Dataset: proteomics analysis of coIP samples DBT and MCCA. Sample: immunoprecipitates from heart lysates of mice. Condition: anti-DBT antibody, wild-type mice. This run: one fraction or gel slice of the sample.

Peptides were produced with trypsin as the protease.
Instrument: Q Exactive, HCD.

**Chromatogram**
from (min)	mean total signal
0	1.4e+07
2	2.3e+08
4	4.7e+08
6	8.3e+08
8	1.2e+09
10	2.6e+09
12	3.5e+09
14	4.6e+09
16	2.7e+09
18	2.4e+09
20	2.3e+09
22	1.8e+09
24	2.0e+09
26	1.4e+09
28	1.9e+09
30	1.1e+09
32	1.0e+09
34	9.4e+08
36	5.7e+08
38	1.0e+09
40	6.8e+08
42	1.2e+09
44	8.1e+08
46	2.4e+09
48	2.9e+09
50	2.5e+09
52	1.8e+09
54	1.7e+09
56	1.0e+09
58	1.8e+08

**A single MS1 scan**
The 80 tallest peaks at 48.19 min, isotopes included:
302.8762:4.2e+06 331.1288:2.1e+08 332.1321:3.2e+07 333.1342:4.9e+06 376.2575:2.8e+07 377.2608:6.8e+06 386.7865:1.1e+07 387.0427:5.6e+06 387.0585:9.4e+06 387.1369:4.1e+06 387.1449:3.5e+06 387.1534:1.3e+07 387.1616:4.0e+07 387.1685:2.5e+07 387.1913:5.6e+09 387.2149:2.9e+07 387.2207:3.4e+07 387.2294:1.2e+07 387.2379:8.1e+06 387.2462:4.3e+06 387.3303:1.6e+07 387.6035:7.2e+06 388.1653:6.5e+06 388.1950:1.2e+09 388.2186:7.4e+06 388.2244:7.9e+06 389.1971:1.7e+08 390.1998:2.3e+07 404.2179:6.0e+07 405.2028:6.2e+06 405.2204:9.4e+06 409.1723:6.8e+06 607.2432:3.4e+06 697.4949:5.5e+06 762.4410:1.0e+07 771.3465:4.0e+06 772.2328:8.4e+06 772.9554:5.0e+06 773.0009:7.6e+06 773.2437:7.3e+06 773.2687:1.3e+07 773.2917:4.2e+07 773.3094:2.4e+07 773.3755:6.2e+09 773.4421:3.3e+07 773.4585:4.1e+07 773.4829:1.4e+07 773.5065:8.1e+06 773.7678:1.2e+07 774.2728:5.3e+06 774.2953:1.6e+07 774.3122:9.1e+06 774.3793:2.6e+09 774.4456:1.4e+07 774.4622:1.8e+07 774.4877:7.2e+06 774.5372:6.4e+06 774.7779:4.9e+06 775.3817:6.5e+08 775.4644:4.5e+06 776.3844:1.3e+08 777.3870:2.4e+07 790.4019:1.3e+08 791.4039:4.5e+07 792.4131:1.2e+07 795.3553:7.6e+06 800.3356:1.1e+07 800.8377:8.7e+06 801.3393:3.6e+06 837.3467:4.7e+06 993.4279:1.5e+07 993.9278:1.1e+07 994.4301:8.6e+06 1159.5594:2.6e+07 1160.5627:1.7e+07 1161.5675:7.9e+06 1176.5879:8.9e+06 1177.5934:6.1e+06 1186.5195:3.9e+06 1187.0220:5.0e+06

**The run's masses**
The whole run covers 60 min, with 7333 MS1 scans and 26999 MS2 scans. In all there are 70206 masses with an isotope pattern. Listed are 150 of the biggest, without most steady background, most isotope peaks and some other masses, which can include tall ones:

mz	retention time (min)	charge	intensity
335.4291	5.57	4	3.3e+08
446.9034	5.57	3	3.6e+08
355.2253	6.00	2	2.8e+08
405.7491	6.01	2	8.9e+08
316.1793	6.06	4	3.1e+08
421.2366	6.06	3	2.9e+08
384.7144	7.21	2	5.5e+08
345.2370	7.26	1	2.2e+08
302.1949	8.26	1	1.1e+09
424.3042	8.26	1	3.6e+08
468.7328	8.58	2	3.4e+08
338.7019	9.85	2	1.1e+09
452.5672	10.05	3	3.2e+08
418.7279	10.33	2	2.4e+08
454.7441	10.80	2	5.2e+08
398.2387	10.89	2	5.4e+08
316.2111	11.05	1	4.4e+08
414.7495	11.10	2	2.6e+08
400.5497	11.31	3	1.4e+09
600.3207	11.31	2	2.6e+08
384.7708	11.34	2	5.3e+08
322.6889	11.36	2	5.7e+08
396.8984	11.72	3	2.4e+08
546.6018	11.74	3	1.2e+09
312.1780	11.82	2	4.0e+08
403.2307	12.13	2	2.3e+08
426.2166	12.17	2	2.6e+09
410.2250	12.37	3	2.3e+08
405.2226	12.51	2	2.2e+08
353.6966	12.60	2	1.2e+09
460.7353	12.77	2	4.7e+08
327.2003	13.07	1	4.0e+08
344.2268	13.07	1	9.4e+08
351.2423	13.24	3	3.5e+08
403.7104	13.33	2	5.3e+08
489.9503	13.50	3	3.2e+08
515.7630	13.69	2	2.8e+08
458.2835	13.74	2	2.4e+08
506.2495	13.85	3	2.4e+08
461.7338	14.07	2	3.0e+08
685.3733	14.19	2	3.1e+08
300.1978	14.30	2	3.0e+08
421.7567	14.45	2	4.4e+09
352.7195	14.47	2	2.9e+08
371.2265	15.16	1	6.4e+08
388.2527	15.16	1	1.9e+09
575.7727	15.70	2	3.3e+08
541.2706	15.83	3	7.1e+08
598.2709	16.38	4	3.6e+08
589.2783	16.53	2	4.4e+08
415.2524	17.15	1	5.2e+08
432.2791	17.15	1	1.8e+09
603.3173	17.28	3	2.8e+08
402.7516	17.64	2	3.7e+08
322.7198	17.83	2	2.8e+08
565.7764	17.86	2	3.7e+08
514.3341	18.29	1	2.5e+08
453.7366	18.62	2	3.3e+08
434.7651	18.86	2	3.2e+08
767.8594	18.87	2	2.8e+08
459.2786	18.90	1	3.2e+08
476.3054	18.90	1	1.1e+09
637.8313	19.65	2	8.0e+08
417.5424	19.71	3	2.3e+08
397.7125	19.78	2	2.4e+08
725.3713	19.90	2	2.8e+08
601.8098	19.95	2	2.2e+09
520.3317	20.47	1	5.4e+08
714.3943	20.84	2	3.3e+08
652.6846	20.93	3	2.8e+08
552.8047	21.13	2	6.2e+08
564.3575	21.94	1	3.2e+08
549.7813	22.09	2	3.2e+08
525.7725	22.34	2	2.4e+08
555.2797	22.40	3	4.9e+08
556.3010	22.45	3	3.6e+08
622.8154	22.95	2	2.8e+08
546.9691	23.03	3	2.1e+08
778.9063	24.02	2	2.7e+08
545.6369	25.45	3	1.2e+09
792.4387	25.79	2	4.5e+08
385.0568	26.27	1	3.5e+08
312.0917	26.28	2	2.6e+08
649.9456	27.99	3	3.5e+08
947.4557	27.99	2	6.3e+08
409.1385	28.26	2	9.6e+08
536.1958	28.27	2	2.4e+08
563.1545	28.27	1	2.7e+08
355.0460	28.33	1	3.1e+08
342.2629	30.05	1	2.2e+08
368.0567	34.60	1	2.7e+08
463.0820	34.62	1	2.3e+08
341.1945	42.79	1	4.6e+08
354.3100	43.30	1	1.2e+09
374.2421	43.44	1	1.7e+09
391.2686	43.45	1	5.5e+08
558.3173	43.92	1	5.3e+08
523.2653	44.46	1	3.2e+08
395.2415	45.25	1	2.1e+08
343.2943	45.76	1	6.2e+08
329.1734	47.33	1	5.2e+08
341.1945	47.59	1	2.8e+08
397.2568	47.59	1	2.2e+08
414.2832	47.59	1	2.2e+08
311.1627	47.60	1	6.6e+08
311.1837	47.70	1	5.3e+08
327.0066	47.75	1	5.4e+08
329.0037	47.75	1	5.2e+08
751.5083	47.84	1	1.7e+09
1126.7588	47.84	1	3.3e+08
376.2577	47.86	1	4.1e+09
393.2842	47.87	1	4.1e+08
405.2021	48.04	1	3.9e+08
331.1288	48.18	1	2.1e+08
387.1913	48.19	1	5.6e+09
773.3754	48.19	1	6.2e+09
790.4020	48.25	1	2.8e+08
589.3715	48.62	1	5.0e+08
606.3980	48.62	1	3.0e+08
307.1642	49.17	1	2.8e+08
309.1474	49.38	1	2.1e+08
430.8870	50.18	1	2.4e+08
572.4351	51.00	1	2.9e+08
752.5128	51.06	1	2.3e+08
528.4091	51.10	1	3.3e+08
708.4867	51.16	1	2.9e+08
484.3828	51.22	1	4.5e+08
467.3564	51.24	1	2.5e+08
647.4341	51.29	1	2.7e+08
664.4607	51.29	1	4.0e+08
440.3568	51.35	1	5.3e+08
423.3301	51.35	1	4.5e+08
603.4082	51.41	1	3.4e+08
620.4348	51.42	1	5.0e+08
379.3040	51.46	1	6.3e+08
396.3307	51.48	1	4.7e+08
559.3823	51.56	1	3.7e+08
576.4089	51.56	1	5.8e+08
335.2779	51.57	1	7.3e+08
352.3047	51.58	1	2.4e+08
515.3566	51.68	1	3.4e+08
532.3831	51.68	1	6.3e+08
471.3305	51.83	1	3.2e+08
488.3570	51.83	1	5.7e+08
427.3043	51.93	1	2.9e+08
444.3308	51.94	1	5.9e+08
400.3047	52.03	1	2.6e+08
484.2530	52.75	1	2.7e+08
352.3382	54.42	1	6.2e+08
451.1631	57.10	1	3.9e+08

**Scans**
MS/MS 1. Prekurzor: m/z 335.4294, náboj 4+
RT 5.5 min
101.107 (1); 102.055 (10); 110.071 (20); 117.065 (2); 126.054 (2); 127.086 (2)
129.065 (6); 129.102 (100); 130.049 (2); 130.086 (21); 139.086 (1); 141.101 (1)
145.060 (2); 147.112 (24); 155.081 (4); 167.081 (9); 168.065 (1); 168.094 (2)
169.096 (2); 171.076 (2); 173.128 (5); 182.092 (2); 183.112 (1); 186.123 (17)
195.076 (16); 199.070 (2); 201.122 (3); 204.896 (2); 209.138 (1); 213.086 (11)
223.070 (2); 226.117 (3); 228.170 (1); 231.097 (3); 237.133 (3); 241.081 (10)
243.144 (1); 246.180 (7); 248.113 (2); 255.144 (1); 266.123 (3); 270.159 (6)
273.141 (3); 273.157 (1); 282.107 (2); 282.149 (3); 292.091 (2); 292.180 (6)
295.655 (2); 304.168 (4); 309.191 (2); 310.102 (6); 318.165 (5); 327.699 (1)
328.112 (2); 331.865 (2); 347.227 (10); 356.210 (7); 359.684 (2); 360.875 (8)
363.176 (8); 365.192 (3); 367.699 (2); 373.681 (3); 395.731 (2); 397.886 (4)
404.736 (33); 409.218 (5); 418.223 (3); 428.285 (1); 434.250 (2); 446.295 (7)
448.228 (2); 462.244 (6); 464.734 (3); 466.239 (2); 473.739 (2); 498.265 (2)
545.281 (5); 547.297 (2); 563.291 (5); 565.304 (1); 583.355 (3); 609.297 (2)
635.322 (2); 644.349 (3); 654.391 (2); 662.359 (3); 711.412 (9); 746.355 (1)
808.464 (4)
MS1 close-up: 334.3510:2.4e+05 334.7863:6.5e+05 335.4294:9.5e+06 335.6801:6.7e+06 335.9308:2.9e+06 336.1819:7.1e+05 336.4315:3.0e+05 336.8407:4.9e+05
First choice: EESGKPGAHVTVK
Confidence in the match: 99%
Other possibilities: n/a
From: Heterogeneous nuclear ribonucleoproteins A2/B1 (Hnrnpa2b1, O88569)
Peak identities: 101.107 (K immonium); 102.055 (a1); 110.071 (H immonium); 129.102 (y1-H2O); 130.086 (y1-NH3); 147.112 (y1); 226.117 (PGA internal); 228.170 (y2-H2O); 231.097 (a2); 241.081 (b2-H2O); 246.180 (y2); 255.144 (SGK-H2O internal); 266.123 (b5++); 270.159 (y8+++); 273.157 (SGK internal); 292.180 (y5++); 327.699 (y6++); 328.112 (b3-H2O); 331.865 (y10+++); 347.227 (y3); 356.210 (y7++); 360.875 (y11+++); 363.176 (PGAH internal); 365.192 (GAHV internal); 395.731 (y8-H2O++); 404.736 (y8++); 409.218 (AHVT internal); 428.285 (y4-H2O); 446.295 (y4); 462.244 (PGAHV internal); 563.291 (PGAHVT internal); 583.355 (y5); 654.391 (y6); 711.412 (y7); 808.464 (y8)

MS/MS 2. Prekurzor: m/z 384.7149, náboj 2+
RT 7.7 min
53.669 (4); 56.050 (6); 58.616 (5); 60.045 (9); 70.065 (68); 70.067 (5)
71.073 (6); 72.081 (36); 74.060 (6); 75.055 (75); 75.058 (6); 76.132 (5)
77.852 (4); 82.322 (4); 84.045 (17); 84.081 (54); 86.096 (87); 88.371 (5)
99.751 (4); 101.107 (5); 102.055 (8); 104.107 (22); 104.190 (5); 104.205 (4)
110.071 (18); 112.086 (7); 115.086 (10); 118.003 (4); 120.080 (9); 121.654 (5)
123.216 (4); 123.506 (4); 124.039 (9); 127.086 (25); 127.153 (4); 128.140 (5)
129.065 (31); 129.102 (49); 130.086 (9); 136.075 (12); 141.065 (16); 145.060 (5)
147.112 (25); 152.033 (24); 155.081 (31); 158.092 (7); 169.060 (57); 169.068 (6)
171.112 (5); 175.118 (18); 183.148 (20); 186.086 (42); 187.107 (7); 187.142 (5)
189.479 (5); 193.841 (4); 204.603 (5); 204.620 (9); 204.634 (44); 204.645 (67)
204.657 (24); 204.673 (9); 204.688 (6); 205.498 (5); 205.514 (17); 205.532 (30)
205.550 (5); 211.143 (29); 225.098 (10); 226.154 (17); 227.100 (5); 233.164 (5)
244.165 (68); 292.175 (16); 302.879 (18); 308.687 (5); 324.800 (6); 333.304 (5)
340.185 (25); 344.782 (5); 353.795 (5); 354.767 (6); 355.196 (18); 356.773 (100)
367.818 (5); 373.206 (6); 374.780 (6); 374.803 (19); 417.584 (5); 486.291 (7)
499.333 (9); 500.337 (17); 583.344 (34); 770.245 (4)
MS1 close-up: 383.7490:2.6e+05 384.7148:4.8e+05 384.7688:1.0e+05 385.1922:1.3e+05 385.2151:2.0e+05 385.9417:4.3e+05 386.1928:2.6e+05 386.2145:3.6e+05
First choice: GQPLEPK
Confidence in the match: 98%
Other possibilities: n/a
Peak identities: 70.065 (P immonium); 84.045 (E-H2O immonium); 84.081 (K-NH3 immonium); 86.096 (L/I immonium); 101.107 (K immonium); 102.055 (E immonium); 129.102 (y1-H2O); 130.086 (y1-NH3); 147.112 (y1); 158.092 (a2); 169.060 (b2-NH3); 186.086 (b2); 226.154 (y2-H2O); 244.165 (y2); 292.175 (y5++); 340.185 (PLE internal); 355.196 (y3-H2O); 373.206 (y3); 486.291 (y4); 583.344 (y5)

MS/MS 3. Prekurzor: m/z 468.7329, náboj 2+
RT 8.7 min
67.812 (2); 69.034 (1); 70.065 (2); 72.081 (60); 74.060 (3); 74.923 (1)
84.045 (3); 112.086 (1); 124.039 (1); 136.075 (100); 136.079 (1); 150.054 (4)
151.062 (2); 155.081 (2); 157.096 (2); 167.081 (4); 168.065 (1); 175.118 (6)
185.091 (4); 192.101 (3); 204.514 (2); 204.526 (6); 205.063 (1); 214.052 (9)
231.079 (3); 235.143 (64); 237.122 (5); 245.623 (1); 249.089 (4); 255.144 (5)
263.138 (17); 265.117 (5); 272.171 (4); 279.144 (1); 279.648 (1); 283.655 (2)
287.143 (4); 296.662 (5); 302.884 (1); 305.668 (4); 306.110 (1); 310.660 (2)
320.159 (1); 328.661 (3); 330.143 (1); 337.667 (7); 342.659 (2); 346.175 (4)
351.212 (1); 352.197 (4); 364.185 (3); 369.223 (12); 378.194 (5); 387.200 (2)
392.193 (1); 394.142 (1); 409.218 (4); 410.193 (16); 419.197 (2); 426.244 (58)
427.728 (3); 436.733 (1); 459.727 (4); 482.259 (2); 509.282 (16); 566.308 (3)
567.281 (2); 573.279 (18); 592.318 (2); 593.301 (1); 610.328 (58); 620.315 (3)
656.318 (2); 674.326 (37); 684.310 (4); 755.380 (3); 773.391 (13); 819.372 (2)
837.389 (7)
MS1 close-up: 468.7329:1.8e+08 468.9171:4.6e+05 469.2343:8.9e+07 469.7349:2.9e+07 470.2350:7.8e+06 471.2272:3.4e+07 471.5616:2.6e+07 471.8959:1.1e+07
First choice: VYTM(ox)GPPR
Confidence in the match: 99%
Other possibilities: n/a
Peak identities: 70.065 (P immonium); 72.081 (V immonium); 74.060 (T immonium); 112.086 (R-NH3 immonium); 136.075 (Y immonium); 155.081 (GP internal); 175.118 (y1); 205.063 (M(ox)G internal); 231.079 (TM(ox)-H2O internal); 235.143 (a2); 237.122 (YT-CO internal); 249.089 (TM(ox) internal); 255.144 (y2-NH3); 263.138 (b2); 265.117 (YT internal); 272.171 (y2); 287.143 (y5++); 305.668 (y6-CH4SO++); 306.110 (TM(ox)G internal); 328.661 (y6-H2O++); 337.667 (y6++); 346.175 (b3-H2O); 351.212 (y3-H2O); 352.197 (y3-NH3); 364.185 (b3); 369.223 (y3); 387.200 (y7-CH4SO++); 409.218 (y4-NH3); 410.193 (y7-H2O++); 419.197 (y7++); 426.244 (y4); 436.733 (prec-CH4SO++); 459.727 (prec-H2O++); 509.282 (y5-CH4SO); 573.279 (y5); 610.328 (y6-CH4SO); 656.318 (y6-H2O); 674.326 (y6); 773.391 (y7-CH4SO); 819.372 (y7-H2O); 837.389 (y7)

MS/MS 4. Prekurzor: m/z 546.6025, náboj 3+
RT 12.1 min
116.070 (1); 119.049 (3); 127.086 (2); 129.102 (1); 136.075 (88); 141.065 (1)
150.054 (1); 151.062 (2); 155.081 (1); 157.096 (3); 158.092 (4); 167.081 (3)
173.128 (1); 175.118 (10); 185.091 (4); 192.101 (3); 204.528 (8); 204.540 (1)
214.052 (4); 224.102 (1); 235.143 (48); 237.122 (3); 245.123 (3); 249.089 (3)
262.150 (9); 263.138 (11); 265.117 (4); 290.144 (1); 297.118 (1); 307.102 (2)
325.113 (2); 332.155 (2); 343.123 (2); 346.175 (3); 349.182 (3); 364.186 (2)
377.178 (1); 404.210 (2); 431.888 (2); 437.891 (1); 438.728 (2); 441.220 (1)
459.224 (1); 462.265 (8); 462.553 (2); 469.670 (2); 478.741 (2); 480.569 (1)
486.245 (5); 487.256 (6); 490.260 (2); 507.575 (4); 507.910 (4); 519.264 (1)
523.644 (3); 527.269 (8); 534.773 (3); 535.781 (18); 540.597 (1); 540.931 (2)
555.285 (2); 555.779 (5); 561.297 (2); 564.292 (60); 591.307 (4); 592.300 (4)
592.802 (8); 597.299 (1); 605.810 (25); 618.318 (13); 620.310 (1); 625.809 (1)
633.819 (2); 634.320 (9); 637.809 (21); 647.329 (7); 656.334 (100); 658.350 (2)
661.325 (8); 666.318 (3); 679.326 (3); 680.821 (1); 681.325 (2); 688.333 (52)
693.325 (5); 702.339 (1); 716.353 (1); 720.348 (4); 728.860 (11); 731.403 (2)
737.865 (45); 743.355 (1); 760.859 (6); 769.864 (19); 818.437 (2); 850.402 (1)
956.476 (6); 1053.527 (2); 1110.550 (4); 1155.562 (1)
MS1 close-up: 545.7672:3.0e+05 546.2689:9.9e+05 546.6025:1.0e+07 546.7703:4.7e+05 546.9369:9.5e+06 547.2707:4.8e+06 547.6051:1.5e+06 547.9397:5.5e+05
Relative to scan 3, this peptide measures about 701.33 Da heavier. Shared peaks include scan 3's b2, b3 and y1. Shifted by that mass, divided by the ion's charge: scan 3's y5++ to 637.809 (y11++ here), y6++ to 688.333 (y12++ here), y7++ to 769.864 (y13++ here).
First choice: VYTM(ox)GPPREELSSR
Confidence in the match: 99%
Other possibilities: n/a
Peak identities: 127.086 (GP-CO internal); 136.075 (Y immonium); 155.081 (GP internal); 158.092 (y1-NH3); 175.118 (y1); 235.143 (a2); 237.122 (YT-CO internal); 245.123 (y2-NH3); 249.089 (TM(ox) internal); 262.150 (y2); 263.138 (b2); 265.117 (YT internal); 332.155 (y3-NH3); 346.175 (b3-H2O); 349.182 (y3); 364.186 (b3); 438.728 (y7++); 459.224 (y12+++); 462.265 (y4); 478.741 (y8-NH3++); 487.256 (y8++); 527.269 (y9-NH3++); 535.781 (y9++); 540.597 (prec-H2O+++); 540.931 (prec-NH3+++); 555.285 (y10-H2O++); 555.779 (y10-NH3++); 564.292 (y10++); 591.307 (y5); 605.810 (y11-CH4SO++); 637.809 (y11++); 656.334 (y12-CH4SO++); 679.326 (y12-H2O++); 688.333 (y12++); 702.339 (y6-H2O); 720.348 (y6); 737.865 (y13-CH4SO++); 760.859 (y13-H2O++); 769.864 (y13++); 956.476 (y8-NH3); 1053.527 (y9-NH3); 1110.550 (y10-NH3)

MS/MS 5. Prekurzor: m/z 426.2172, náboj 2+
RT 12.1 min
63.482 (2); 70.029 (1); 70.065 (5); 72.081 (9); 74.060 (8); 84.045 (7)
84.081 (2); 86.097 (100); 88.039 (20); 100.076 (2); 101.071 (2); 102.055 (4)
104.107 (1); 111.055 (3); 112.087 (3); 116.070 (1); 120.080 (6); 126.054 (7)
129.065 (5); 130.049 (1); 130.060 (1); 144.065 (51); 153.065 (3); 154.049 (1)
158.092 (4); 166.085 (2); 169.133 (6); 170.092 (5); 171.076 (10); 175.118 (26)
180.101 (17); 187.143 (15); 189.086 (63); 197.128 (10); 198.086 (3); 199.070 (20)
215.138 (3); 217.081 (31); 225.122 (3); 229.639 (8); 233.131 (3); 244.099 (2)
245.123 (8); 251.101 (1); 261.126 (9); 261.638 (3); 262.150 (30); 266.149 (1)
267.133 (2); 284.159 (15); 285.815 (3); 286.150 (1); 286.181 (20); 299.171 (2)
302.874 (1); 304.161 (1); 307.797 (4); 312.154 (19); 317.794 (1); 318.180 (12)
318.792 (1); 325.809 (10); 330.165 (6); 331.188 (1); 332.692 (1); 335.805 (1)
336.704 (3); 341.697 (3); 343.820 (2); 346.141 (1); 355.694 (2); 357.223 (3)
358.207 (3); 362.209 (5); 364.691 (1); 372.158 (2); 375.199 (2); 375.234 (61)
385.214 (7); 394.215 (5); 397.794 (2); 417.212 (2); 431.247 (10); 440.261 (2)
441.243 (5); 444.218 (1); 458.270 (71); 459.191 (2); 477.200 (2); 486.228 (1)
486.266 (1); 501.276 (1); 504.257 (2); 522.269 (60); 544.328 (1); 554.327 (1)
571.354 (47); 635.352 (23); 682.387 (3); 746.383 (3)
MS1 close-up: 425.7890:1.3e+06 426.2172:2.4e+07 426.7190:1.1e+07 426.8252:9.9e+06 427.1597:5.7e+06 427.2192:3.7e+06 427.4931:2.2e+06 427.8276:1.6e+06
First choice: DTLM(ox)ISR
Confidence in the match: 98%
Other possibilities: n/a
Peak identities: 74.060 (T immonium); 86.097 (L/I immonium); 88.039 (a1); 112.087 (R-NH3 immonium); 158.092 (y1-NH3); 175.118 (y1); 187.143 (TL-CO internal); 189.086 (a2); 197.128 (TL-H2O internal); 199.070 (b2-H2O); 215.138 (TL internal); 217.081 (b2); 229.639 (y4-CH4SO++); 233.131 (LM(ox)-CO internal); 245.123 (y2-NH3); 261.126 (LM(ox) internal); 261.638 (y4++); 262.150 (y2); 286.181 (y5-CH4SO++); 312.154 (b3-H2O); 318.180 (y5++); 330.165 (b3); 357.223 (y3-H2O); 358.207 (y3-NH3); 375.234 (y3); 394.215 (prec-CH4SO++); 417.212 (prec-H2O++); 458.270 (y4-CH4SO); 459.191 (b4-H2O); 477.200 (b4); 504.257 (y4-H2O); 522.269 (y4); 571.354 (y5-CH4SO); 635.352 (y5)

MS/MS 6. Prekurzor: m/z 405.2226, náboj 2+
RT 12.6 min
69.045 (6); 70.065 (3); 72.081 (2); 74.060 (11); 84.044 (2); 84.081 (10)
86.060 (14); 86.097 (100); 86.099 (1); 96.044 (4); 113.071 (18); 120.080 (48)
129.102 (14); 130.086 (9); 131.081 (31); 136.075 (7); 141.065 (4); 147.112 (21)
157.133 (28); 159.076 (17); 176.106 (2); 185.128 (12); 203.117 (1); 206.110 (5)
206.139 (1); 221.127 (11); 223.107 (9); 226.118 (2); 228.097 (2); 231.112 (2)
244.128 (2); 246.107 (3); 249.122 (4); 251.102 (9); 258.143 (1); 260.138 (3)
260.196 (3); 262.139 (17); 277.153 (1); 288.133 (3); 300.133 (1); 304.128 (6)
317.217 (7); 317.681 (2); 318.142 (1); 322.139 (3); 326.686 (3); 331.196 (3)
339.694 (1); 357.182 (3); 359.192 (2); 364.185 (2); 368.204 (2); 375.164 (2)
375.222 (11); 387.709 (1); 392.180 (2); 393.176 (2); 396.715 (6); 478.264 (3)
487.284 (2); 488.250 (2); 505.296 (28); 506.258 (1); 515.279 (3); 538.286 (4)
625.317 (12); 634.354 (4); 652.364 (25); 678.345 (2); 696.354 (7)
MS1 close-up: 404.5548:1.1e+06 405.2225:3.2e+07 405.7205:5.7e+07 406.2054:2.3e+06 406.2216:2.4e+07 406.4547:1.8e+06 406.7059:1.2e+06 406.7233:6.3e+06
First choice: LASYLDK
Confidence in the match: 99%
Other possibilities: n/a
From: Keratin, type I cytoskeletal 9 (KRT9, P35527, Homo sapiens) (or a close relative), a common contaminant
Peak identities: 84.081 (K-NH3 immonium); 86.097 (L/I immonium); 129.102 (y1-H2O); 130.086 (y1-NH3); 136.075 (Y immonium); 147.112 (y1); 157.133 (a2); 185.128 (b2); 244.128 (y2-H2O); 262.139 (y2); 304.128 (ASY-H2O internal); 322.139 (ASY internal); 364.185 (SYL internal); 375.222 (y3); 392.180 (YLD internal); 538.286 (y4); 625.317 (y5); 678.345 (y6-H2O); 696.354 (y6)

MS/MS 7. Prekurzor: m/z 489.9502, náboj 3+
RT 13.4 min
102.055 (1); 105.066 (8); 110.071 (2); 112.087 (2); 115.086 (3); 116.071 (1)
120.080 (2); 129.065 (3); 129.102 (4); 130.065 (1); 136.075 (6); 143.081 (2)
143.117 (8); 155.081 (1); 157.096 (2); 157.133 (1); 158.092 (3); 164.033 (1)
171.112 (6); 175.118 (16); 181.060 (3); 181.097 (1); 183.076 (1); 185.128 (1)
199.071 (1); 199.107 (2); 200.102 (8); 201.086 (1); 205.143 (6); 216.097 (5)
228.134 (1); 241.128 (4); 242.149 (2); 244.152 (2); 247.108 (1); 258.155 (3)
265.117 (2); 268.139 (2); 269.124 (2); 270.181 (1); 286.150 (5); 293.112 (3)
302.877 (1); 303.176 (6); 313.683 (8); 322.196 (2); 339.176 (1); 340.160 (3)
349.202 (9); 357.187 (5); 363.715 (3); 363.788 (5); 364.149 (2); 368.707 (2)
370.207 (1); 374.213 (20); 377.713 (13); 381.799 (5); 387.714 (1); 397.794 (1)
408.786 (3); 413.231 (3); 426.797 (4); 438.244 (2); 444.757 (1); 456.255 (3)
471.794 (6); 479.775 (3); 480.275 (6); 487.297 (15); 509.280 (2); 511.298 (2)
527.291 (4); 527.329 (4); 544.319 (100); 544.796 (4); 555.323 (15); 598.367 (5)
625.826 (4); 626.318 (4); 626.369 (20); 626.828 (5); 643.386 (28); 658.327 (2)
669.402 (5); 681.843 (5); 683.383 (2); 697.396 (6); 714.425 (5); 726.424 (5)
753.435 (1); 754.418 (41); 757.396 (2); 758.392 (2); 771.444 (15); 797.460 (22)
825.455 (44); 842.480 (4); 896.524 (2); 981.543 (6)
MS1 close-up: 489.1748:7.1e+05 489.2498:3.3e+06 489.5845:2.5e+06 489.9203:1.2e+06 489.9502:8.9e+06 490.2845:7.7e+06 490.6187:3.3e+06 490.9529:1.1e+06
First choice: TRPTVAAGAVGLAQR
Confidence in the match: 99%
Other possibilities: n/a
From: Medium-chain specific acyl-CoA dehydrogenase, mitochondrial (Acadm, P45952)
Peak identities: 112.087 (R-NH3 immonium); 115.086 (AA-CO internal); 129.065 (AG internal); 129.102 (VG-CO internal); 143.081 (AA internal); 143.117 (VA-CO internal); 157.096 (VG internal); 157.133 (LA-CO internal); 158.092 (y1-NH3); 171.112 (VA internal); 175.118 (y1); 181.097 (PT-H2O internal); 185.128 (LA internal); 199.107 (PT internal); 200.102 (AQ internal); 228.134 (GAV internal); 241.128 (b2-NH3); 242.149 (VAA internal); 244.152 (y4++); 258.155 (b2); 270.181 (VGL internal); 286.150 (y2-NH3); 303.176 (y2); 313.683 (b6++); 322.196 (y6++); 349.202 (b7++); 357.187 (y3-NH3); 368.707 (b8-H2O++); 370.207 (GLAQ internal); 374.213 (y3); 377.713 (b8++); 413.231 (b9++); 438.244 (b4-H2O); 456.255 (b4); 487.297 (y4); 527.291 (y5-NH3); 527.329 (a5); 544.319 (y5); 555.323 (b5); 643.386 (y6); 669.402 (a7); 697.396 (b7); 714.425 (y7); 726.424 (a8); 754.418 (b8); 771.444 (y8); 797.460 (a9); 825.455 (b9); 842.480 (y9); 981.543 (b11)

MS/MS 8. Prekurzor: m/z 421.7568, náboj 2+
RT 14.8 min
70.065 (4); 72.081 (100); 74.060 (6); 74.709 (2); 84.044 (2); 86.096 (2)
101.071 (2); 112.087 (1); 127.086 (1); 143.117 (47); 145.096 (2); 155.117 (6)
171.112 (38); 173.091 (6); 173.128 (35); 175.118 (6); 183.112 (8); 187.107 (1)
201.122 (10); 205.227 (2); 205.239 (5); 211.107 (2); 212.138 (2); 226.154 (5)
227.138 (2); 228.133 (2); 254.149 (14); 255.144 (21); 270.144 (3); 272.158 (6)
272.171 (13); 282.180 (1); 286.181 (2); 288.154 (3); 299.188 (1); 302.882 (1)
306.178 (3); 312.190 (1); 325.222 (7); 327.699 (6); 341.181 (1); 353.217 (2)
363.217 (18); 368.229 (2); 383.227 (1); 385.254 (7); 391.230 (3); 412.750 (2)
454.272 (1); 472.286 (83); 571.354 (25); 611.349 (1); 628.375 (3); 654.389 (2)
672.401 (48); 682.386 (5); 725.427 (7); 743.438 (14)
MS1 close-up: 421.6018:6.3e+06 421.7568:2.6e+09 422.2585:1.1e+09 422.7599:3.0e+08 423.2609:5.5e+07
First choice: VATVSLPR
Confidence in the match: 99%
Other possibilities: n/a
From: Trypsin (P00761, Sus scrofa), a common contaminant
Peak identities: 70.065 (P immonium); 72.081 (V immonium); 74.060 (T immonium); 86.096 (L/I immonium); 112.087 (R-NH3 immonium); 143.117 (a2); 145.096 (AT-CO internal); 171.112 (b2); 173.091 (AT internal); 173.128 (TV-CO internal); 175.118 (y1); 183.112 (TV-H2O internal); 187.107 (VS internal); 201.122 (TV internal); 228.133 (y4-NH3++); 254.149 (b3-H2O); 255.144 (y2-NH3); 270.144 (TVS-H2O internal); 272.158 (b3); 272.171 (y2); 286.181 (y5++); 288.154 (TVS internal); 327.699 (y6-H2O++); 353.217 (b4-H2O); 363.217 (y7-H2O++); 368.229 (y3-NH3); 385.254 (y3); 412.750 (prec-H2O++); 454.272 (y4-H2O); 472.286 (y4); 654.389 (y6-H2O); 672.401 (y6); 725.427 (y7-H2O); 743.438 (y7)

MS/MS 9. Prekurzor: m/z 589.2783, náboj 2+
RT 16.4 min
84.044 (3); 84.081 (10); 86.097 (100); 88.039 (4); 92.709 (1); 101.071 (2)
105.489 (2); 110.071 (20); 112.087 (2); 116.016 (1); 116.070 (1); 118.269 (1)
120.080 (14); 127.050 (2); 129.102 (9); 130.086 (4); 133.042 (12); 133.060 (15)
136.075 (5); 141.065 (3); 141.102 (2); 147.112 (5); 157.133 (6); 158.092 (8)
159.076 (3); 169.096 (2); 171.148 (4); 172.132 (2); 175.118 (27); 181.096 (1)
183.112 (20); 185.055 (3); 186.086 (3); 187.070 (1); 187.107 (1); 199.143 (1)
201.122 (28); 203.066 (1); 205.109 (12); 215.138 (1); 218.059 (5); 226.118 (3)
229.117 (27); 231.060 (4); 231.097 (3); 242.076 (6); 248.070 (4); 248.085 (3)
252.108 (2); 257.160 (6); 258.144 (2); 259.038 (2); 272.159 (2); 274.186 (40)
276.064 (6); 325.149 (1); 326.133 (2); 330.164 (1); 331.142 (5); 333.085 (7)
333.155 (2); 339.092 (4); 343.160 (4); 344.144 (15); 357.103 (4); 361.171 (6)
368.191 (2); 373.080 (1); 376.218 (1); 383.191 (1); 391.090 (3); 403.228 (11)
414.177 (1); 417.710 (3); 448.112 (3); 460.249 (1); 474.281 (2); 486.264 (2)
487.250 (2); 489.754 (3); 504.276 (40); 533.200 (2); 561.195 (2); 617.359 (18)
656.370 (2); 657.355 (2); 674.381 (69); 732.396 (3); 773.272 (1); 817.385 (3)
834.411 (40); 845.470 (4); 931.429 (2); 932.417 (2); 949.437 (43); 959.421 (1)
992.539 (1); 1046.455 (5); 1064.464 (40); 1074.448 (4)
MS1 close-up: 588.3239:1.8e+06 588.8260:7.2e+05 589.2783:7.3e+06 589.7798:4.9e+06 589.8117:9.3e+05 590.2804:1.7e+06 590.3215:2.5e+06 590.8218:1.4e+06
First choice: LDDC(cam)GLTEVR
Confidence in the match: 99%
Other possibilities: n/a
From: Ribonuclease inhibitor (Rnh1, Q91VI7)
Peak identities: 84.044 (E-H2O immonium); 86.097 (L/I immonium); 88.039 (D immonium); 112.087 (R-NH3 immonium); 133.042 (C(cam) immonium); 158.092 (y1-NH3); 175.118 (y1); 201.122 (a2); 203.066 (DD-CO internal); 215.138 (LT internal); 218.059 (C(cam)G internal); 229.117 (b2); 231.060 (DD internal); 231.097 (TE internal); 248.070 (DC(cam)-CO internal); 257.160 (y2-NH3); 272.159 (GLT internal); 274.186 (y2); 276.064 (DC(cam) internal); 326.133 (b3-H2O); 330.164 (TEV internal); 331.142 (C(cam)GL internal); 333.085 (DC(cam)G internal); 344.144 (b3); 391.090 (DDC(cam) internal); 403.228 (y3); 417.710 (y7++); 448.112 (DDC(cam)G internal); 486.264 (y4-H2O); 487.250 (y4-NH3); 504.276 (y4); 533.200 (a5); 561.195 (b5); 617.359 (y5); 656.370 (y6-H2O); 657.355 (y6-NH3); 674.381 (y6); 817.385 (y7-NH3); 834.411 (y7); 931.429 (y8-H2O); 932.417 (y8-NH3); 949.437 (y8); 1046.455 (y9-H2O); 1064.464 (y9)

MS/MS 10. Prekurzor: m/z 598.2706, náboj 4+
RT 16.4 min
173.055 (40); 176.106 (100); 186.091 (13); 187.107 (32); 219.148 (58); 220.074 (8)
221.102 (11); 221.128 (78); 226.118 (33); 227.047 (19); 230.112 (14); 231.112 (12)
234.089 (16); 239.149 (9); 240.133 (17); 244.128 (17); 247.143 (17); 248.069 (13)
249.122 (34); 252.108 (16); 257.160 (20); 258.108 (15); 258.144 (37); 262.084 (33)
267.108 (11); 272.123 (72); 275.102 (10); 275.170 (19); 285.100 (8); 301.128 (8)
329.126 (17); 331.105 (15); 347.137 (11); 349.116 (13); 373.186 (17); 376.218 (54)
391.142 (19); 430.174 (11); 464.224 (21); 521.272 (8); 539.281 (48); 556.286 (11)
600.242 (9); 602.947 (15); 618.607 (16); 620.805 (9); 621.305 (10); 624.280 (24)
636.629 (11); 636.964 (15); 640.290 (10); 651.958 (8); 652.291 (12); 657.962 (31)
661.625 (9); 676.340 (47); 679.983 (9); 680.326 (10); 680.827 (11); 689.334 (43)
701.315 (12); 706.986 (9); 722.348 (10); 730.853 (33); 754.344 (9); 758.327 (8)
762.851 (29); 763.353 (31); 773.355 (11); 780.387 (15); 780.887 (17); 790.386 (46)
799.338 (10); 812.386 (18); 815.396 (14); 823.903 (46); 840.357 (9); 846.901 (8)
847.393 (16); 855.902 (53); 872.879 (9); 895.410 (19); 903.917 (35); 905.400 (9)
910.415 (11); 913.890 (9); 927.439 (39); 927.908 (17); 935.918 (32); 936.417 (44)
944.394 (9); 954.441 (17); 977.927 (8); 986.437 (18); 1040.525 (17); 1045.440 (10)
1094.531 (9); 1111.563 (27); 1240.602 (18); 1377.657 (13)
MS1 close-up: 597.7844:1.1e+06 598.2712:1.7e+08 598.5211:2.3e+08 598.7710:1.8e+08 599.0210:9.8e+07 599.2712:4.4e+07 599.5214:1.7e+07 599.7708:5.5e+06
First choice: GDVFTC(cam)SVM(ox)HEALHNHYTQK
Confidence in the match: 99%
Other possibilities: n/a
Peak identities: 173.055 (b2); 187.107 (SV internal); 219.148 (VF-CO internal); 220.074 (C(cam)S-CO internal); 221.128 (FT-CO internal); 226.118 (y5+++); 230.112 (TQ internal); 231.112 (FT-H2O internal); 234.089 (TC(cam)-CO internal); 244.128 (a3); 247.143 (VF internal); 248.069 (C(cam)S internal); 249.122 (FT internal); 252.108 (HN internal); 257.160 (y2-H2O); 258.144 (y2-NH3); 262.084 (TC(cam) internal); 267.108 (HE internal); 272.123 (b3); 275.170 (y2); 285.100 (M(ox)H internal); 301.128 (HY internal); 329.126 (C(cam)SV-H2O internal); 331.105 (TC(cam)S-H2O internal); 347.137 (C(cam)SV internal); 349.116 (TC(cam)S internal); 376.218 (y3); 464.224 (y7++); 521.272 (y4-H2O); 539.281 (y4); 556.286 (y9++); 620.805 (y10++); 621.305 (y10++ M+1); 624.280 (y15+++); 657.962 (y16+++); 676.340 (y5); 680.326 (y11-H2O++); 680.827 (y11-NH3++); 689.334 (y11++); 706.986 (y17+++); 730.853 (y12-CH4SO++); 754.344 (y12-NH3++); 762.851 (y12++); 763.353 (y12++ M+1); 773.355 (y6-NH3); 780.387 (y13-CH4SO++); 780.887 (y13-CH4SO++ M+1); 790.386 (y6); 812.386 (y13++); 823.903 (y14-CH4SO++); 846.901 (y14-H2O++); 847.393 (y14-NH3++); 855.902 (y14++); 903.917 (y15-CH4SO++); 910.415 (y7-NH3); 927.439 (y7); 935.918 (y15++); 936.417 (y15++ M+1); 954.441 (y16-CH4SO++); 977.927 (y16-NH3++); 986.437 (y16++); 1040.525 (y8); 1094.531 (y9-NH3); 1111.563 (y9); 1240.602 (y10); 1377.657 (y11)

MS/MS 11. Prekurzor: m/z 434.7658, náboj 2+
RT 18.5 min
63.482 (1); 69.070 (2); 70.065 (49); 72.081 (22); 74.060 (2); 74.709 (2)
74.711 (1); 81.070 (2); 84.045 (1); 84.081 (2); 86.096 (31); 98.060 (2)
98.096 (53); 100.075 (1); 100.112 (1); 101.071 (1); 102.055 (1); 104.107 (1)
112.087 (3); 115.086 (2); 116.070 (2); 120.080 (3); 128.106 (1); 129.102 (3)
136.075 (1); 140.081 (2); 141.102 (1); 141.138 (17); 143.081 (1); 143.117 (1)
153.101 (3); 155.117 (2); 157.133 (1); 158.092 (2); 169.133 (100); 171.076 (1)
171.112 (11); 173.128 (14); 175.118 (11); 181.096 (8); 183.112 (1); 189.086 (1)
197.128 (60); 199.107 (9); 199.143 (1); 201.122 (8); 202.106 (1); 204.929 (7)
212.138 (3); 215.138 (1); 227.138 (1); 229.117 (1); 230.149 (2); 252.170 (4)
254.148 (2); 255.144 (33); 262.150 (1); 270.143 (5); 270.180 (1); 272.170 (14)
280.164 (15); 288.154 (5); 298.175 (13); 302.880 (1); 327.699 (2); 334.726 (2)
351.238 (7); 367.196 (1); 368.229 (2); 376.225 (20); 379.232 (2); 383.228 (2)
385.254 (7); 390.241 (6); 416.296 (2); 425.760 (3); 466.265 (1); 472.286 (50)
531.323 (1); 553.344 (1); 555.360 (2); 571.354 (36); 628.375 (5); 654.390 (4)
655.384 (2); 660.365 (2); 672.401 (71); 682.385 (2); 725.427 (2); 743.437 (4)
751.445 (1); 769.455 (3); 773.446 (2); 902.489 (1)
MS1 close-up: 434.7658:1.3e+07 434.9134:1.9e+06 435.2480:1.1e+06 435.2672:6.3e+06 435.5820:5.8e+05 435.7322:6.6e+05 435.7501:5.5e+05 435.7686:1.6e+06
First choice: LSPVSIPR
Confidence in the match: 50%
Other possibilities: LSPVISPR, 25%
Two adjacent residues could be the other way round.
Peak identities under the best match: 70.065 (P immonium); 72.081 (V immonium); 86.096 (L/I immonium); 112.087 (R-NH3 immonium); 158.092 (y1-NH3); 173.128 (a2); 175.118 (y1); 183.112 (b2-H2O); 201.122 (b2); 255.144 (y2-NH3); 270.180 (a3); 272.170 (y2); 280.164 (b3-H2O); 298.175 (b3); 368.229 (y3-NH3); 379.232 (b4-H2O); 385.254 (y3); 425.760 (prec-H2O++); 466.265 (b5-H2O); 472.286 (y4); 553.344 (y5-H2O); 571.354 (y5)

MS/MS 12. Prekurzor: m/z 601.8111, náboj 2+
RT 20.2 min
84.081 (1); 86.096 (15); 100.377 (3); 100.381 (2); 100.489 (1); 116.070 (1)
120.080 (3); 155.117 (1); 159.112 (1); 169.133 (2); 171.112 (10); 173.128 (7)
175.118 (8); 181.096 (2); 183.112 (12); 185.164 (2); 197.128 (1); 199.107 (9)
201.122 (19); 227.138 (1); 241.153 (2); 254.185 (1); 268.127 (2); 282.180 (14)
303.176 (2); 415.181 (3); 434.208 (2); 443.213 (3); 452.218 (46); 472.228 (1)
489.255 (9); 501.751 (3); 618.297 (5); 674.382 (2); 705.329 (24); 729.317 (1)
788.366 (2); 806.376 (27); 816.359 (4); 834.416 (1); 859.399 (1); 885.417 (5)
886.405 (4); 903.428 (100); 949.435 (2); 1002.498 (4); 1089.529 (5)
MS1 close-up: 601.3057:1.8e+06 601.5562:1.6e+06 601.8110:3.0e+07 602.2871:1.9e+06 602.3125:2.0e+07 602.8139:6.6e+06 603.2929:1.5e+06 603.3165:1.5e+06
First choice: LSVPTSEWQR
Confidence in the match: 99%
Other possibilities: n/a
Peak identities: 86.096 (L/I immonium); 169.133 (VP-CO internal); 171.112 (PT-CO internal); 173.128 (a2); 175.118 (y1); 181.096 (PT-H2O internal); 183.112 (b2-H2O); 197.128 (VP internal); 199.107 (PT internal); 201.122 (b2); 282.180 (b3-H2O); 303.176 (y2); 415.181 (PTSE internal); 443.213 (y7-H2O++); 452.218 (y7++); 472.228 (y3-NH3); 489.255 (y3); 501.751 (y8++); 618.297 (y4); 705.329 (y5); 729.317 (PTSEWQ internal); 788.366 (y6-H2O); 806.376 (y6); 885.417 (y7-H2O); 886.405 (y7-NH3); 903.428 (y7); 1002.498 (y8); 1089.529 (y9)

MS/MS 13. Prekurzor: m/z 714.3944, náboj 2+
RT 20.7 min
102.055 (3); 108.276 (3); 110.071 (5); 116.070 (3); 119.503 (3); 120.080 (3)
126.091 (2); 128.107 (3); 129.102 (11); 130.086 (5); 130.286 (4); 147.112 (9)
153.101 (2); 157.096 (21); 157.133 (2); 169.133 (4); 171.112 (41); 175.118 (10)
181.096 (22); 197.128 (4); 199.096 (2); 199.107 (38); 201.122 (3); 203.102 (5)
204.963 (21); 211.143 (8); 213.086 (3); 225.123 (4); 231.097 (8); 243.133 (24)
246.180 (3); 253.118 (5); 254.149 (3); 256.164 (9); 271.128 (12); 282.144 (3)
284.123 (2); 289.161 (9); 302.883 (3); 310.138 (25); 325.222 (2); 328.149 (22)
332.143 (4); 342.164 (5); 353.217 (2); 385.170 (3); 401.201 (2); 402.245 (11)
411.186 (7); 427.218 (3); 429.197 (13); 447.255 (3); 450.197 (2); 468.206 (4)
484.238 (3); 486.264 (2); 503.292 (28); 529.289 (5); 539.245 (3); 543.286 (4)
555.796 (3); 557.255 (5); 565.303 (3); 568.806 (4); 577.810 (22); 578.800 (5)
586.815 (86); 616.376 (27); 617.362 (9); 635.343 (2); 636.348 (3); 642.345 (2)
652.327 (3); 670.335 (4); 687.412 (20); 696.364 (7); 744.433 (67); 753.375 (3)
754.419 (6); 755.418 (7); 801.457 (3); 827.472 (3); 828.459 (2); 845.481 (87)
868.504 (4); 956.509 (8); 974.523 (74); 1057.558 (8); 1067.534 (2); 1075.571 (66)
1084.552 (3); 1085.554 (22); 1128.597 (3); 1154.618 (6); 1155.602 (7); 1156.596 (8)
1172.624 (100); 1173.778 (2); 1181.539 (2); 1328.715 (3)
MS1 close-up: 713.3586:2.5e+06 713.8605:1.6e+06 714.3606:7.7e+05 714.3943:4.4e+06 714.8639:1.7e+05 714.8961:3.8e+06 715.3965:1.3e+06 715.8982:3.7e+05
First choice: VGVPTETGALTLNR
Confidence in the match: 99%
Other possibilities: n/a
From: 3-ketoacyl-CoA thiolase, mitochondrial (Acaa2, Q8BWT1)
Peak identities: 102.055 (E immonium); 129.102 (a2); 157.096 (b2); 169.133 (VP-CO internal); 171.112 (PT-CO internal); 175.118 (y1); 181.096 (PT-H2O internal); 197.128 (VP internal); 199.107 (PT internal); 203.102 (TE-CO internal); 213.086 (TE-H2O internal); 231.097 (TE internal); 254.149 (GVP internal); 256.164 (b3); 289.161 (y2); 310.138 (PTE-H2O internal); 325.222 (a4); 328.149 (PTE internal); 332.143 (TET internal); 353.217 (b4); 402.245 (y3); 427.218 (VPTE internal); 429.197 (PTET internal); 486.264 (y4-NH3); 503.292 (y4); 529.289 (y10-H2O++); 557.255 (PTETGA internal); 577.810 (y11-H2O++); 586.815 (y11++); 616.376 (y5); 636.348 (y12++); 687.412 (y6); 744.433 (y7); 827.472 (y8-H2O); 828.459 (y8-NH3); 845.481 (y8); 956.509 (y9-H2O); 974.523 (y9); 1057.558 (y10-H2O); 1075.571 (y10); 1154.618 (y11-H2O); 1155.602 (y11-NH3); 1156.596 (y11-NH3 M+1); 1172.624 (y11); 1328.715 (y13)

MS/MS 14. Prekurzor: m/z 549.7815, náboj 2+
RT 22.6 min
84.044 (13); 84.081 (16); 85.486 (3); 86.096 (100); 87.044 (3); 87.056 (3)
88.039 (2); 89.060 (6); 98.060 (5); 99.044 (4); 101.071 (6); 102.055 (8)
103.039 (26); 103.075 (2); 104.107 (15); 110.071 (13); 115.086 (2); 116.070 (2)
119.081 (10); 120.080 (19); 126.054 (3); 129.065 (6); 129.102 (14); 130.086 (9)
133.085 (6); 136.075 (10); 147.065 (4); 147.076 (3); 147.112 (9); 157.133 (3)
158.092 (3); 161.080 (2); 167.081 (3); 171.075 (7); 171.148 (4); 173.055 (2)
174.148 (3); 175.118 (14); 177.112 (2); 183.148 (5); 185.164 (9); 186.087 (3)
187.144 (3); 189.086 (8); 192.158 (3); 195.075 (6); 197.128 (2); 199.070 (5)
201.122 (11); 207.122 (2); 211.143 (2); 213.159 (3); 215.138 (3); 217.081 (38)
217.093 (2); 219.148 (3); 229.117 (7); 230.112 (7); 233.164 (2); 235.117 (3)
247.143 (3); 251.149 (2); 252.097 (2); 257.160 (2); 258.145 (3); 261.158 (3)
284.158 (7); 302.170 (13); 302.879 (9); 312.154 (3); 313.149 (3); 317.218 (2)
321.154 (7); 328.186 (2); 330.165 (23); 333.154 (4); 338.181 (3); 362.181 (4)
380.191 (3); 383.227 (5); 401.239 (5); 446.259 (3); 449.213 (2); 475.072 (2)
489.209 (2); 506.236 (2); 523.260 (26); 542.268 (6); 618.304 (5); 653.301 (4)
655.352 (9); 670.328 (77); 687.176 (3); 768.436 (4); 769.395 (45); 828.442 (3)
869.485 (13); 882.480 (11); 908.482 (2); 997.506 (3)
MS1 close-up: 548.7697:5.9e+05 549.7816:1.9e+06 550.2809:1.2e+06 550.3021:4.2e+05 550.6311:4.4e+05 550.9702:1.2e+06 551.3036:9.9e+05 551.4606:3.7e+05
First choice: TDLVFGQYR
Confidence in the match: 99%
Other possibilities: n/a
From: 2-oxoisovalerate dehydrogenase subunit alpha, mitochondrial (Bckdha, P50136)
Peak identities: 84.044 (Q-NH3 immonium); 86.096 (L/I immonium); 88.039 (D immonium); 101.071 (Q immonium); 120.080 (F immonium); 136.075 (Y immonium); 158.092 (y1-NH3); 175.118 (y1); 185.164 (LV-CO internal); 186.087 (GQ internal); 189.086 (a2); 199.070 (b2-H2O); 201.122 (DL-CO internal); 213.159 (LV internal); 217.081 (b2); 219.148 (VF-CO internal); 229.117 (DL internal); 247.143 (VF internal); 302.170 (a3); 312.154 (b3-H2O); 321.154 (y2-NH3); 328.186 (DLV internal); 330.165 (b3); 333.154 (FGQ internal); 338.181 (y2); 449.213 (y3-NH3); 506.236 (y4-NH3); 523.260 (y4); 653.301 (y5-NH3); 670.328 (y5); 769.395 (y6); 882.480 (y7); 997.506 (y8)

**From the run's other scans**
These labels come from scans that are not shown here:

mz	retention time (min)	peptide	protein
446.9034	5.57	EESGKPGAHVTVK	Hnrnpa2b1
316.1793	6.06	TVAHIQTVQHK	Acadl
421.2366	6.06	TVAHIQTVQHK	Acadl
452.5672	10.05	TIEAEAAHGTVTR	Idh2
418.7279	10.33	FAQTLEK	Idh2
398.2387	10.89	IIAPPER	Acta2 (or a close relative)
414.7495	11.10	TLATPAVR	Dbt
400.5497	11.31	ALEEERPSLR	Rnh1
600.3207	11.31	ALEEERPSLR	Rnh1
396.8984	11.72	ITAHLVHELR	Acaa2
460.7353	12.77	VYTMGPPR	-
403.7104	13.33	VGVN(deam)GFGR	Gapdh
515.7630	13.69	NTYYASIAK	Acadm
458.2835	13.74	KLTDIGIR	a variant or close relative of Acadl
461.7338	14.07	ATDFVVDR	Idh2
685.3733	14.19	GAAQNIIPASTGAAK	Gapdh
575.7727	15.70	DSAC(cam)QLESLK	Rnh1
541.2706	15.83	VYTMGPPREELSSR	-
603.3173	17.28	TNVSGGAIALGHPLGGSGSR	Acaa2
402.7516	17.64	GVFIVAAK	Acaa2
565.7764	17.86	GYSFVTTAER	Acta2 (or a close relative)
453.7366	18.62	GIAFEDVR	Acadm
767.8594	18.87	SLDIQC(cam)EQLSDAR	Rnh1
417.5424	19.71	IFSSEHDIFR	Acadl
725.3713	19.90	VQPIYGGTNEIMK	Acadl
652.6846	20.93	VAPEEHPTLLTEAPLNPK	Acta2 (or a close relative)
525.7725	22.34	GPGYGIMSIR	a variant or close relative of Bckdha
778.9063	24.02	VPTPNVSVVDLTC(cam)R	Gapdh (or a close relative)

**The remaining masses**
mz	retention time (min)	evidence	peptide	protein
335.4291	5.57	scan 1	EESGKPGAHVTVK	Hnrnpa2b1
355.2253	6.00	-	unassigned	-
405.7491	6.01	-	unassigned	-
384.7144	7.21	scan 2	GQPLEPK	-
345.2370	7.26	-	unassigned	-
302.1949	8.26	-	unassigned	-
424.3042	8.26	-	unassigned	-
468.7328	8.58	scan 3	VYTM(ox)GPPR	-
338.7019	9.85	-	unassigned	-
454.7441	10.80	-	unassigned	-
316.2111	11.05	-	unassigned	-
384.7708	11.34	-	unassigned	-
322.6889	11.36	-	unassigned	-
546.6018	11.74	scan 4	VYTM(ox)GPPREELSSR	-
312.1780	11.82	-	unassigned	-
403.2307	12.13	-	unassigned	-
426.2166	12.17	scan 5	DTLM(ox)ISR	-
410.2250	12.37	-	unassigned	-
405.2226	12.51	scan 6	LASYLDK	KRT9 of Homo sapiens (or a close relative), a contaminant
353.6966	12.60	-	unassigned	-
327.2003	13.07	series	likely a PEG-type polymer or detergent, in a series with steps of C2H4O	-
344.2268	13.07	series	likely a PEG-type polymer or detergent, in a series with steps of C2H4O	-
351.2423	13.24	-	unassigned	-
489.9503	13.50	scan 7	TRPTVAAGAVGLAQR	Acadm
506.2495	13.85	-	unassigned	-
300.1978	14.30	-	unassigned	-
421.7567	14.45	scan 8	VATVSLPR	Trypsin (P00761) of Sus scrofa, a contaminant
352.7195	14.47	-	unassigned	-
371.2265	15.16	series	likely a PEG-type polymer or detergent, in a series with steps of C2H4O	-
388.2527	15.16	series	likely a PEG-type polymer or detergent, in a series with steps of C2H4O	-
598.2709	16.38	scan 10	GDVFTC(cam)SVM(ox)HEALHNHYTQK	-
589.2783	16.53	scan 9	LDDC(cam)GLTEVR	Rnh1
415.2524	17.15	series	likely a PEG-type polymer or detergent, in a series with steps of C2H4O	-
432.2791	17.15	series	likely a PEG-type polymer or detergent, in a series with steps of C2H4O	-
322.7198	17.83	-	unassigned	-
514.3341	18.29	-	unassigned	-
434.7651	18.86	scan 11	LSPVSIPR (uncertain)	-
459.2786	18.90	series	likely a PEG-type polymer or detergent, in a series with steps of C2H4O	-
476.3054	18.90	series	likely a PEG-type polymer or detergent, in a series with steps of C2H4O	-
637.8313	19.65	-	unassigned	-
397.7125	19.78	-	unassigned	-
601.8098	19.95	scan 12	LSVPTSEWQR	-
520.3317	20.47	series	likely a PEG-type polymer or detergent, in a series with steps of C2H4O	-
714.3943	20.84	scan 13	VGVPTETGALTLNR	Acaa2
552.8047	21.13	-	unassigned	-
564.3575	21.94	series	likely a PEG-type polymer or detergent, in a series with steps of C2H4O	-
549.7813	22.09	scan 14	TDLVFGQYR	Bckdha
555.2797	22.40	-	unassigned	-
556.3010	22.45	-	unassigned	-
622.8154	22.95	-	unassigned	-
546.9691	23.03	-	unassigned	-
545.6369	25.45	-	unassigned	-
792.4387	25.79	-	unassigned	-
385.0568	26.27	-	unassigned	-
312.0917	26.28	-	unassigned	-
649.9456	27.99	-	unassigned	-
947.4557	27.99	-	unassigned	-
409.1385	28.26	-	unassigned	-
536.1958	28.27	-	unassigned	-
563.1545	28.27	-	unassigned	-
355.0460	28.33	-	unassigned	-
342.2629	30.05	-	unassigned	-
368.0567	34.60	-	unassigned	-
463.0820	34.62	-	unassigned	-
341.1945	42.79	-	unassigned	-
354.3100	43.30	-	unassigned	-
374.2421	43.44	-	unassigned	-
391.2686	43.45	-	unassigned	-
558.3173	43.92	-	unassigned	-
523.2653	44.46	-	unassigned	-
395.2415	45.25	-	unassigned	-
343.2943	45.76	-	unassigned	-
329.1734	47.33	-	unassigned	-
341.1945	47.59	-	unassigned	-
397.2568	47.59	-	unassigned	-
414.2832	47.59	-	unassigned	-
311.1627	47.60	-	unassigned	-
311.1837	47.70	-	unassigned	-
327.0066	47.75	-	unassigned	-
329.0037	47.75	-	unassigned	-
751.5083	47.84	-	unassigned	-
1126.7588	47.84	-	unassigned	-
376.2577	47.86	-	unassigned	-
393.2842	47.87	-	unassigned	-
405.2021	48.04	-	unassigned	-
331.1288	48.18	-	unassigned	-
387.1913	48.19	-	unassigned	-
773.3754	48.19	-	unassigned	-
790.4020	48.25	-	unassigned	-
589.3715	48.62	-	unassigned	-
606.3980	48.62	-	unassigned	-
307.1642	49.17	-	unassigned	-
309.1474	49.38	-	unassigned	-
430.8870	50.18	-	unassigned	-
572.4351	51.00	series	likely a PEG-type polymer or detergent, in a series with steps of C2H4O	-
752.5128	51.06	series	likely a PEG-type polymer or detergent, in a series with steps of C2H4O	-
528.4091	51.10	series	likely a PEG-type polymer or detergent, in a series with steps of C2H4O	-
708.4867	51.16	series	likely a PEG-type polymer or detergent, in a series with steps of C2H4O	-
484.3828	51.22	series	likely a PEG-type polymer or detergent, in a series with steps of C2H4O	-
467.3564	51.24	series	likely a PEG-type polymer or detergent, in a series with steps of C2H4O	-
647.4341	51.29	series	likely a PEG-type polymer or detergent, in a series with steps of C2H4O	-
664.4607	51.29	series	likely a PEG-type polymer or detergent, in a series with steps of C2H4O	-
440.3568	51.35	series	likely a PEG-type polymer or detergent, in a series with steps of C2H4O	-
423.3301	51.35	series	likely a PEG-type polymer or detergent, in a series with steps of C2H4O	-
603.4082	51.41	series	likely a PEG-type polymer or detergent, in a series with steps of C2H4O	-
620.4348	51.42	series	likely a PEG-type polymer or detergent, in a series with steps of C2H4O	-
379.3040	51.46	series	likely a PEG-type polymer or detergent, in a series with steps of C2H4O	-
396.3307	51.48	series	likely a PEG-type polymer or detergent, in a series with steps of C2H4O	-
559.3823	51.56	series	likely a PEG-type polymer or detergent, in a series with steps of C2H4O	-
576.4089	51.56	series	likely a PEG-type polymer or detergent, in a series with steps of C2H4O	-
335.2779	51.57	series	likely a PEG-type polymer or detergent, in a series with steps of C2H4O	-
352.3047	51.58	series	likely a PEG-type polymer or detergent, in a series with steps of C2H4O	-
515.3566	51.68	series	likely a PEG-type polymer or detergent, in a series with steps of C2H4O	-
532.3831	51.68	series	likely a PEG-type polymer or detergent, in a series with steps of C2H4O	-
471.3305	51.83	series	likely a PEG-type polymer or detergent, in a series with steps of C2H4O	-
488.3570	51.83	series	likely a PEG-type polymer or detergent, in a series with steps of C2H4O	-
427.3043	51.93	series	likely a PEG-type polymer or detergent, in a series with steps of C2H4O	-
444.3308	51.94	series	likely a PEG-type polymer or detergent, in a series with steps of C2H4O	-
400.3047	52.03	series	likely a PEG-type polymer or detergent, in a series with steps of C2H4O	-
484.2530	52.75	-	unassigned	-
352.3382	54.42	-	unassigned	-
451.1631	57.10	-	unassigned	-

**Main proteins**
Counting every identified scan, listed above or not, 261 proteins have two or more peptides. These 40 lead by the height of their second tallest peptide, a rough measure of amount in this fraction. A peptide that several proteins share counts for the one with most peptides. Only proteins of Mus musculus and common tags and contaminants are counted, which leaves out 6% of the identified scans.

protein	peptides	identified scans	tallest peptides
Ribonuclease inhibitor (Rnh1, Q91VI7)	17	81	1.4e+09 5.3e+08 4.4e+08
Glyceraldehyde-3-phosphate dehydrogenase (Gapdh, P16858)	35	151	5.3e+08 5.2e+08 3.1e+08
Actin, aortic smooth muscle (Acta2, P62737) (or a close relative)	26	80	5.4e+08 3.7e+08 3.1e+08
3-ketoacyl-CoA thiolase, mitochondrial (Acaa2, Q8BWT1)	40	130	3.7e+08 3.3e+08 2.8e+08
Medium-chain specific acyl-CoA dehydrogenase, mitochondrial (Acadm, P45952)	26	98	3.3e+08 3.2e+08 2.8e+08
Isocitrate dehydrogenase [NADP], mitochondrial (Idh2, P54071)	36	124	3.2e+08 3.0e+08 2.4e+08
Long-chain specific acyl-CoA dehydrogenase, mitochondrial (Acadl, P51174)	31	138	2.9e+08 2.8e+08 2.4e+08
2-oxoisovalerate dehydrogenase subunit alpha, mitochondrial (Bckdha, P50136)	40	132	3.2e+08 2.4e+08 2.3e+08
Lipoamide acyltransferase component of branched-chain alpha-keto acid dehydrogenase complex, mitochondrial (Dbt, P53395)	29	146	2.6e+08 2.0e+08 2.0e+08
Heterogeneous nuclear ribonucleoproteins A2/B1 (Hnrnpa2b1, O88569)	42	129	3.6e+08 1.9e+08 1.8e+08
Keratin, type I cytoskeletal 10 (KRT10, P13645, Homo sapiens), a common contaminant	35	80	1.5e+08 1.3e+08 1.1e+08
Acetyl-CoA acetyltransferase, mitochondrial (Acat1, Q8QZT1)	25	68	1.3e+08 1.3e+08 1.1e+08
Heterogeneous nuclear ribonucleoprotein A3 (Hnrnpa3, Q8BG05)	32	89	1.9e+08 1.1e+08 8.2e+07
2-oxoisovalerate dehydrogenase subunit beta, mitochondrial (Bckdhb, Q6P3A8)	20	79	1.3e+08 1.1e+08 8.4e+07
Trifunctional enzyme subunit beta, mitochondrial (Hadhb, Q99JY0)	31	59	1.3e+08 9.7e+07 7.5e+07
Heterogeneous nuclear ribonucleoprotein D0 (Hnrnpd, Q60668)	19	49	1.8e+08 9.4e+07 9.1e+07
Isocitrate dehydrogenase [NAD] subunit, mitochondrial (Idh3b, Q91VA7)	24	53	1.0e+08 9.2e+07 9.0e+07
Elongation factor Tu, mitochondrial (Tufm, Q8BFR5)	26	54	1.1e+08 8.8e+07 6.4e+07
Albumin (ALB, P02769, Bos taurus), a common contaminant	44	83	1.4e+08 8.4e+07 7.7e+07
Keratin, type II cytoskeletal 1 (KRT1, P04264, Homo sapiens), a common contaminant	38	70	1.1e+08 7.6e+07 7.4e+07
Cytochrome b-c1 complex subunit 2, mitochondrial (Uqcrc2, Q9DB77)	18	45	7.6e+07 7.5e+07 5.5e+07
Heterogeneous nuclear ribonucleoprotein A/B (Hnrnpab, Q99020)	17	37	7.8e+07 7.3e+07 4.5e+07
Trypsin (P00761, Sus scrofa), a common contaminant	9	69	4.4e+09 5.8e+07 1.1e+07
Succinate--CoA ligase [ADP-forming] subunit beta, mitochondrial (Sucla2, Q9Z2I9)	24	44	5.7e+07 4.8e+07 4.2e+07
ADP/ATP translocase 1 (Slc25a4, P48962)	21	36	7.7e+07 4.8e+07 4.1e+07
Keratin, type I cytoskeletal 9 (KRT9, P35527, Homo sapiens), a common contaminant	24	37	2.2e+08 4.4e+07 2.2e+07
Heterogeneous nuclear ribonucleoproteins C1/C2 (Hnrnpc, Q9Z204)	20	36	5.4e+07 4.3e+07 3.9e+07
Creatine kinase S-type, mitochondrial (Ckmt2, Q6P8J7)	18	49	5.0e+07 3.7e+07 2.0e+07
Citrate synthase, mitochondrial (Cs, Q9CZU6)	19	31	5.8e+07 3.5e+07 2.0e+07
Heterogeneous nuclear ribonucleoprotein H3 (Hnrnph3, D3Z3N4)	10	15	5.8e+07 3.4e+07 1.9e+07
Creatine kinase M-type (Ckm, P07310)	16	23	3.5e+07 3.3e+07 2.3e+07
Beta-enolase (Eno3, P21550)	21	37	3.8e+07 3.2e+07 1.7e+07
Keratin, type II cytoskeletal 2 epidermal (KRT2, P35908, Homo sapiens), a common contaminant	26	36	3.8e+07 2.9e+07 2.5e+07
Fructose-bisphosphate aldolase A (Aldoa, P05064)	16	22	3.6e+07 2.8e+07 2.0e+07
Nucleolysin TIAR (Tial1, P70318)	10	16	3.9e+07 2.8e+07 2.2e+07
Pyruvate dehydrogenase E1 component subunit alpha, somatic form, mitochondrial (Pdha1, P35486)	18	26	3.2e+07 2.6e+07 2.0e+07
Isocitrate dehydrogenase [NAD] subunit alpha, mitochondrial (Idh3a, Q9D6R2)	16	26	3.1e+07 2.6e+07 2.3e+07
Isocitrate dehydrogenase [NAD] subunit gamma 1, mitochondrial (Idh3g, P70404)	13	18	3.4e+07 2.5e+07 2.3e+07
Keratin, type I cytoskeletal 14 (KRT14, P02533, Homo sapiens), a common contaminant	27	38	3.1e+07 2.4e+07 2.3e+07
Aspartate aminotransferase, mitochondrial (Got2, P05202)	23	33	2.5e+07 2.1e+07 2.0e+07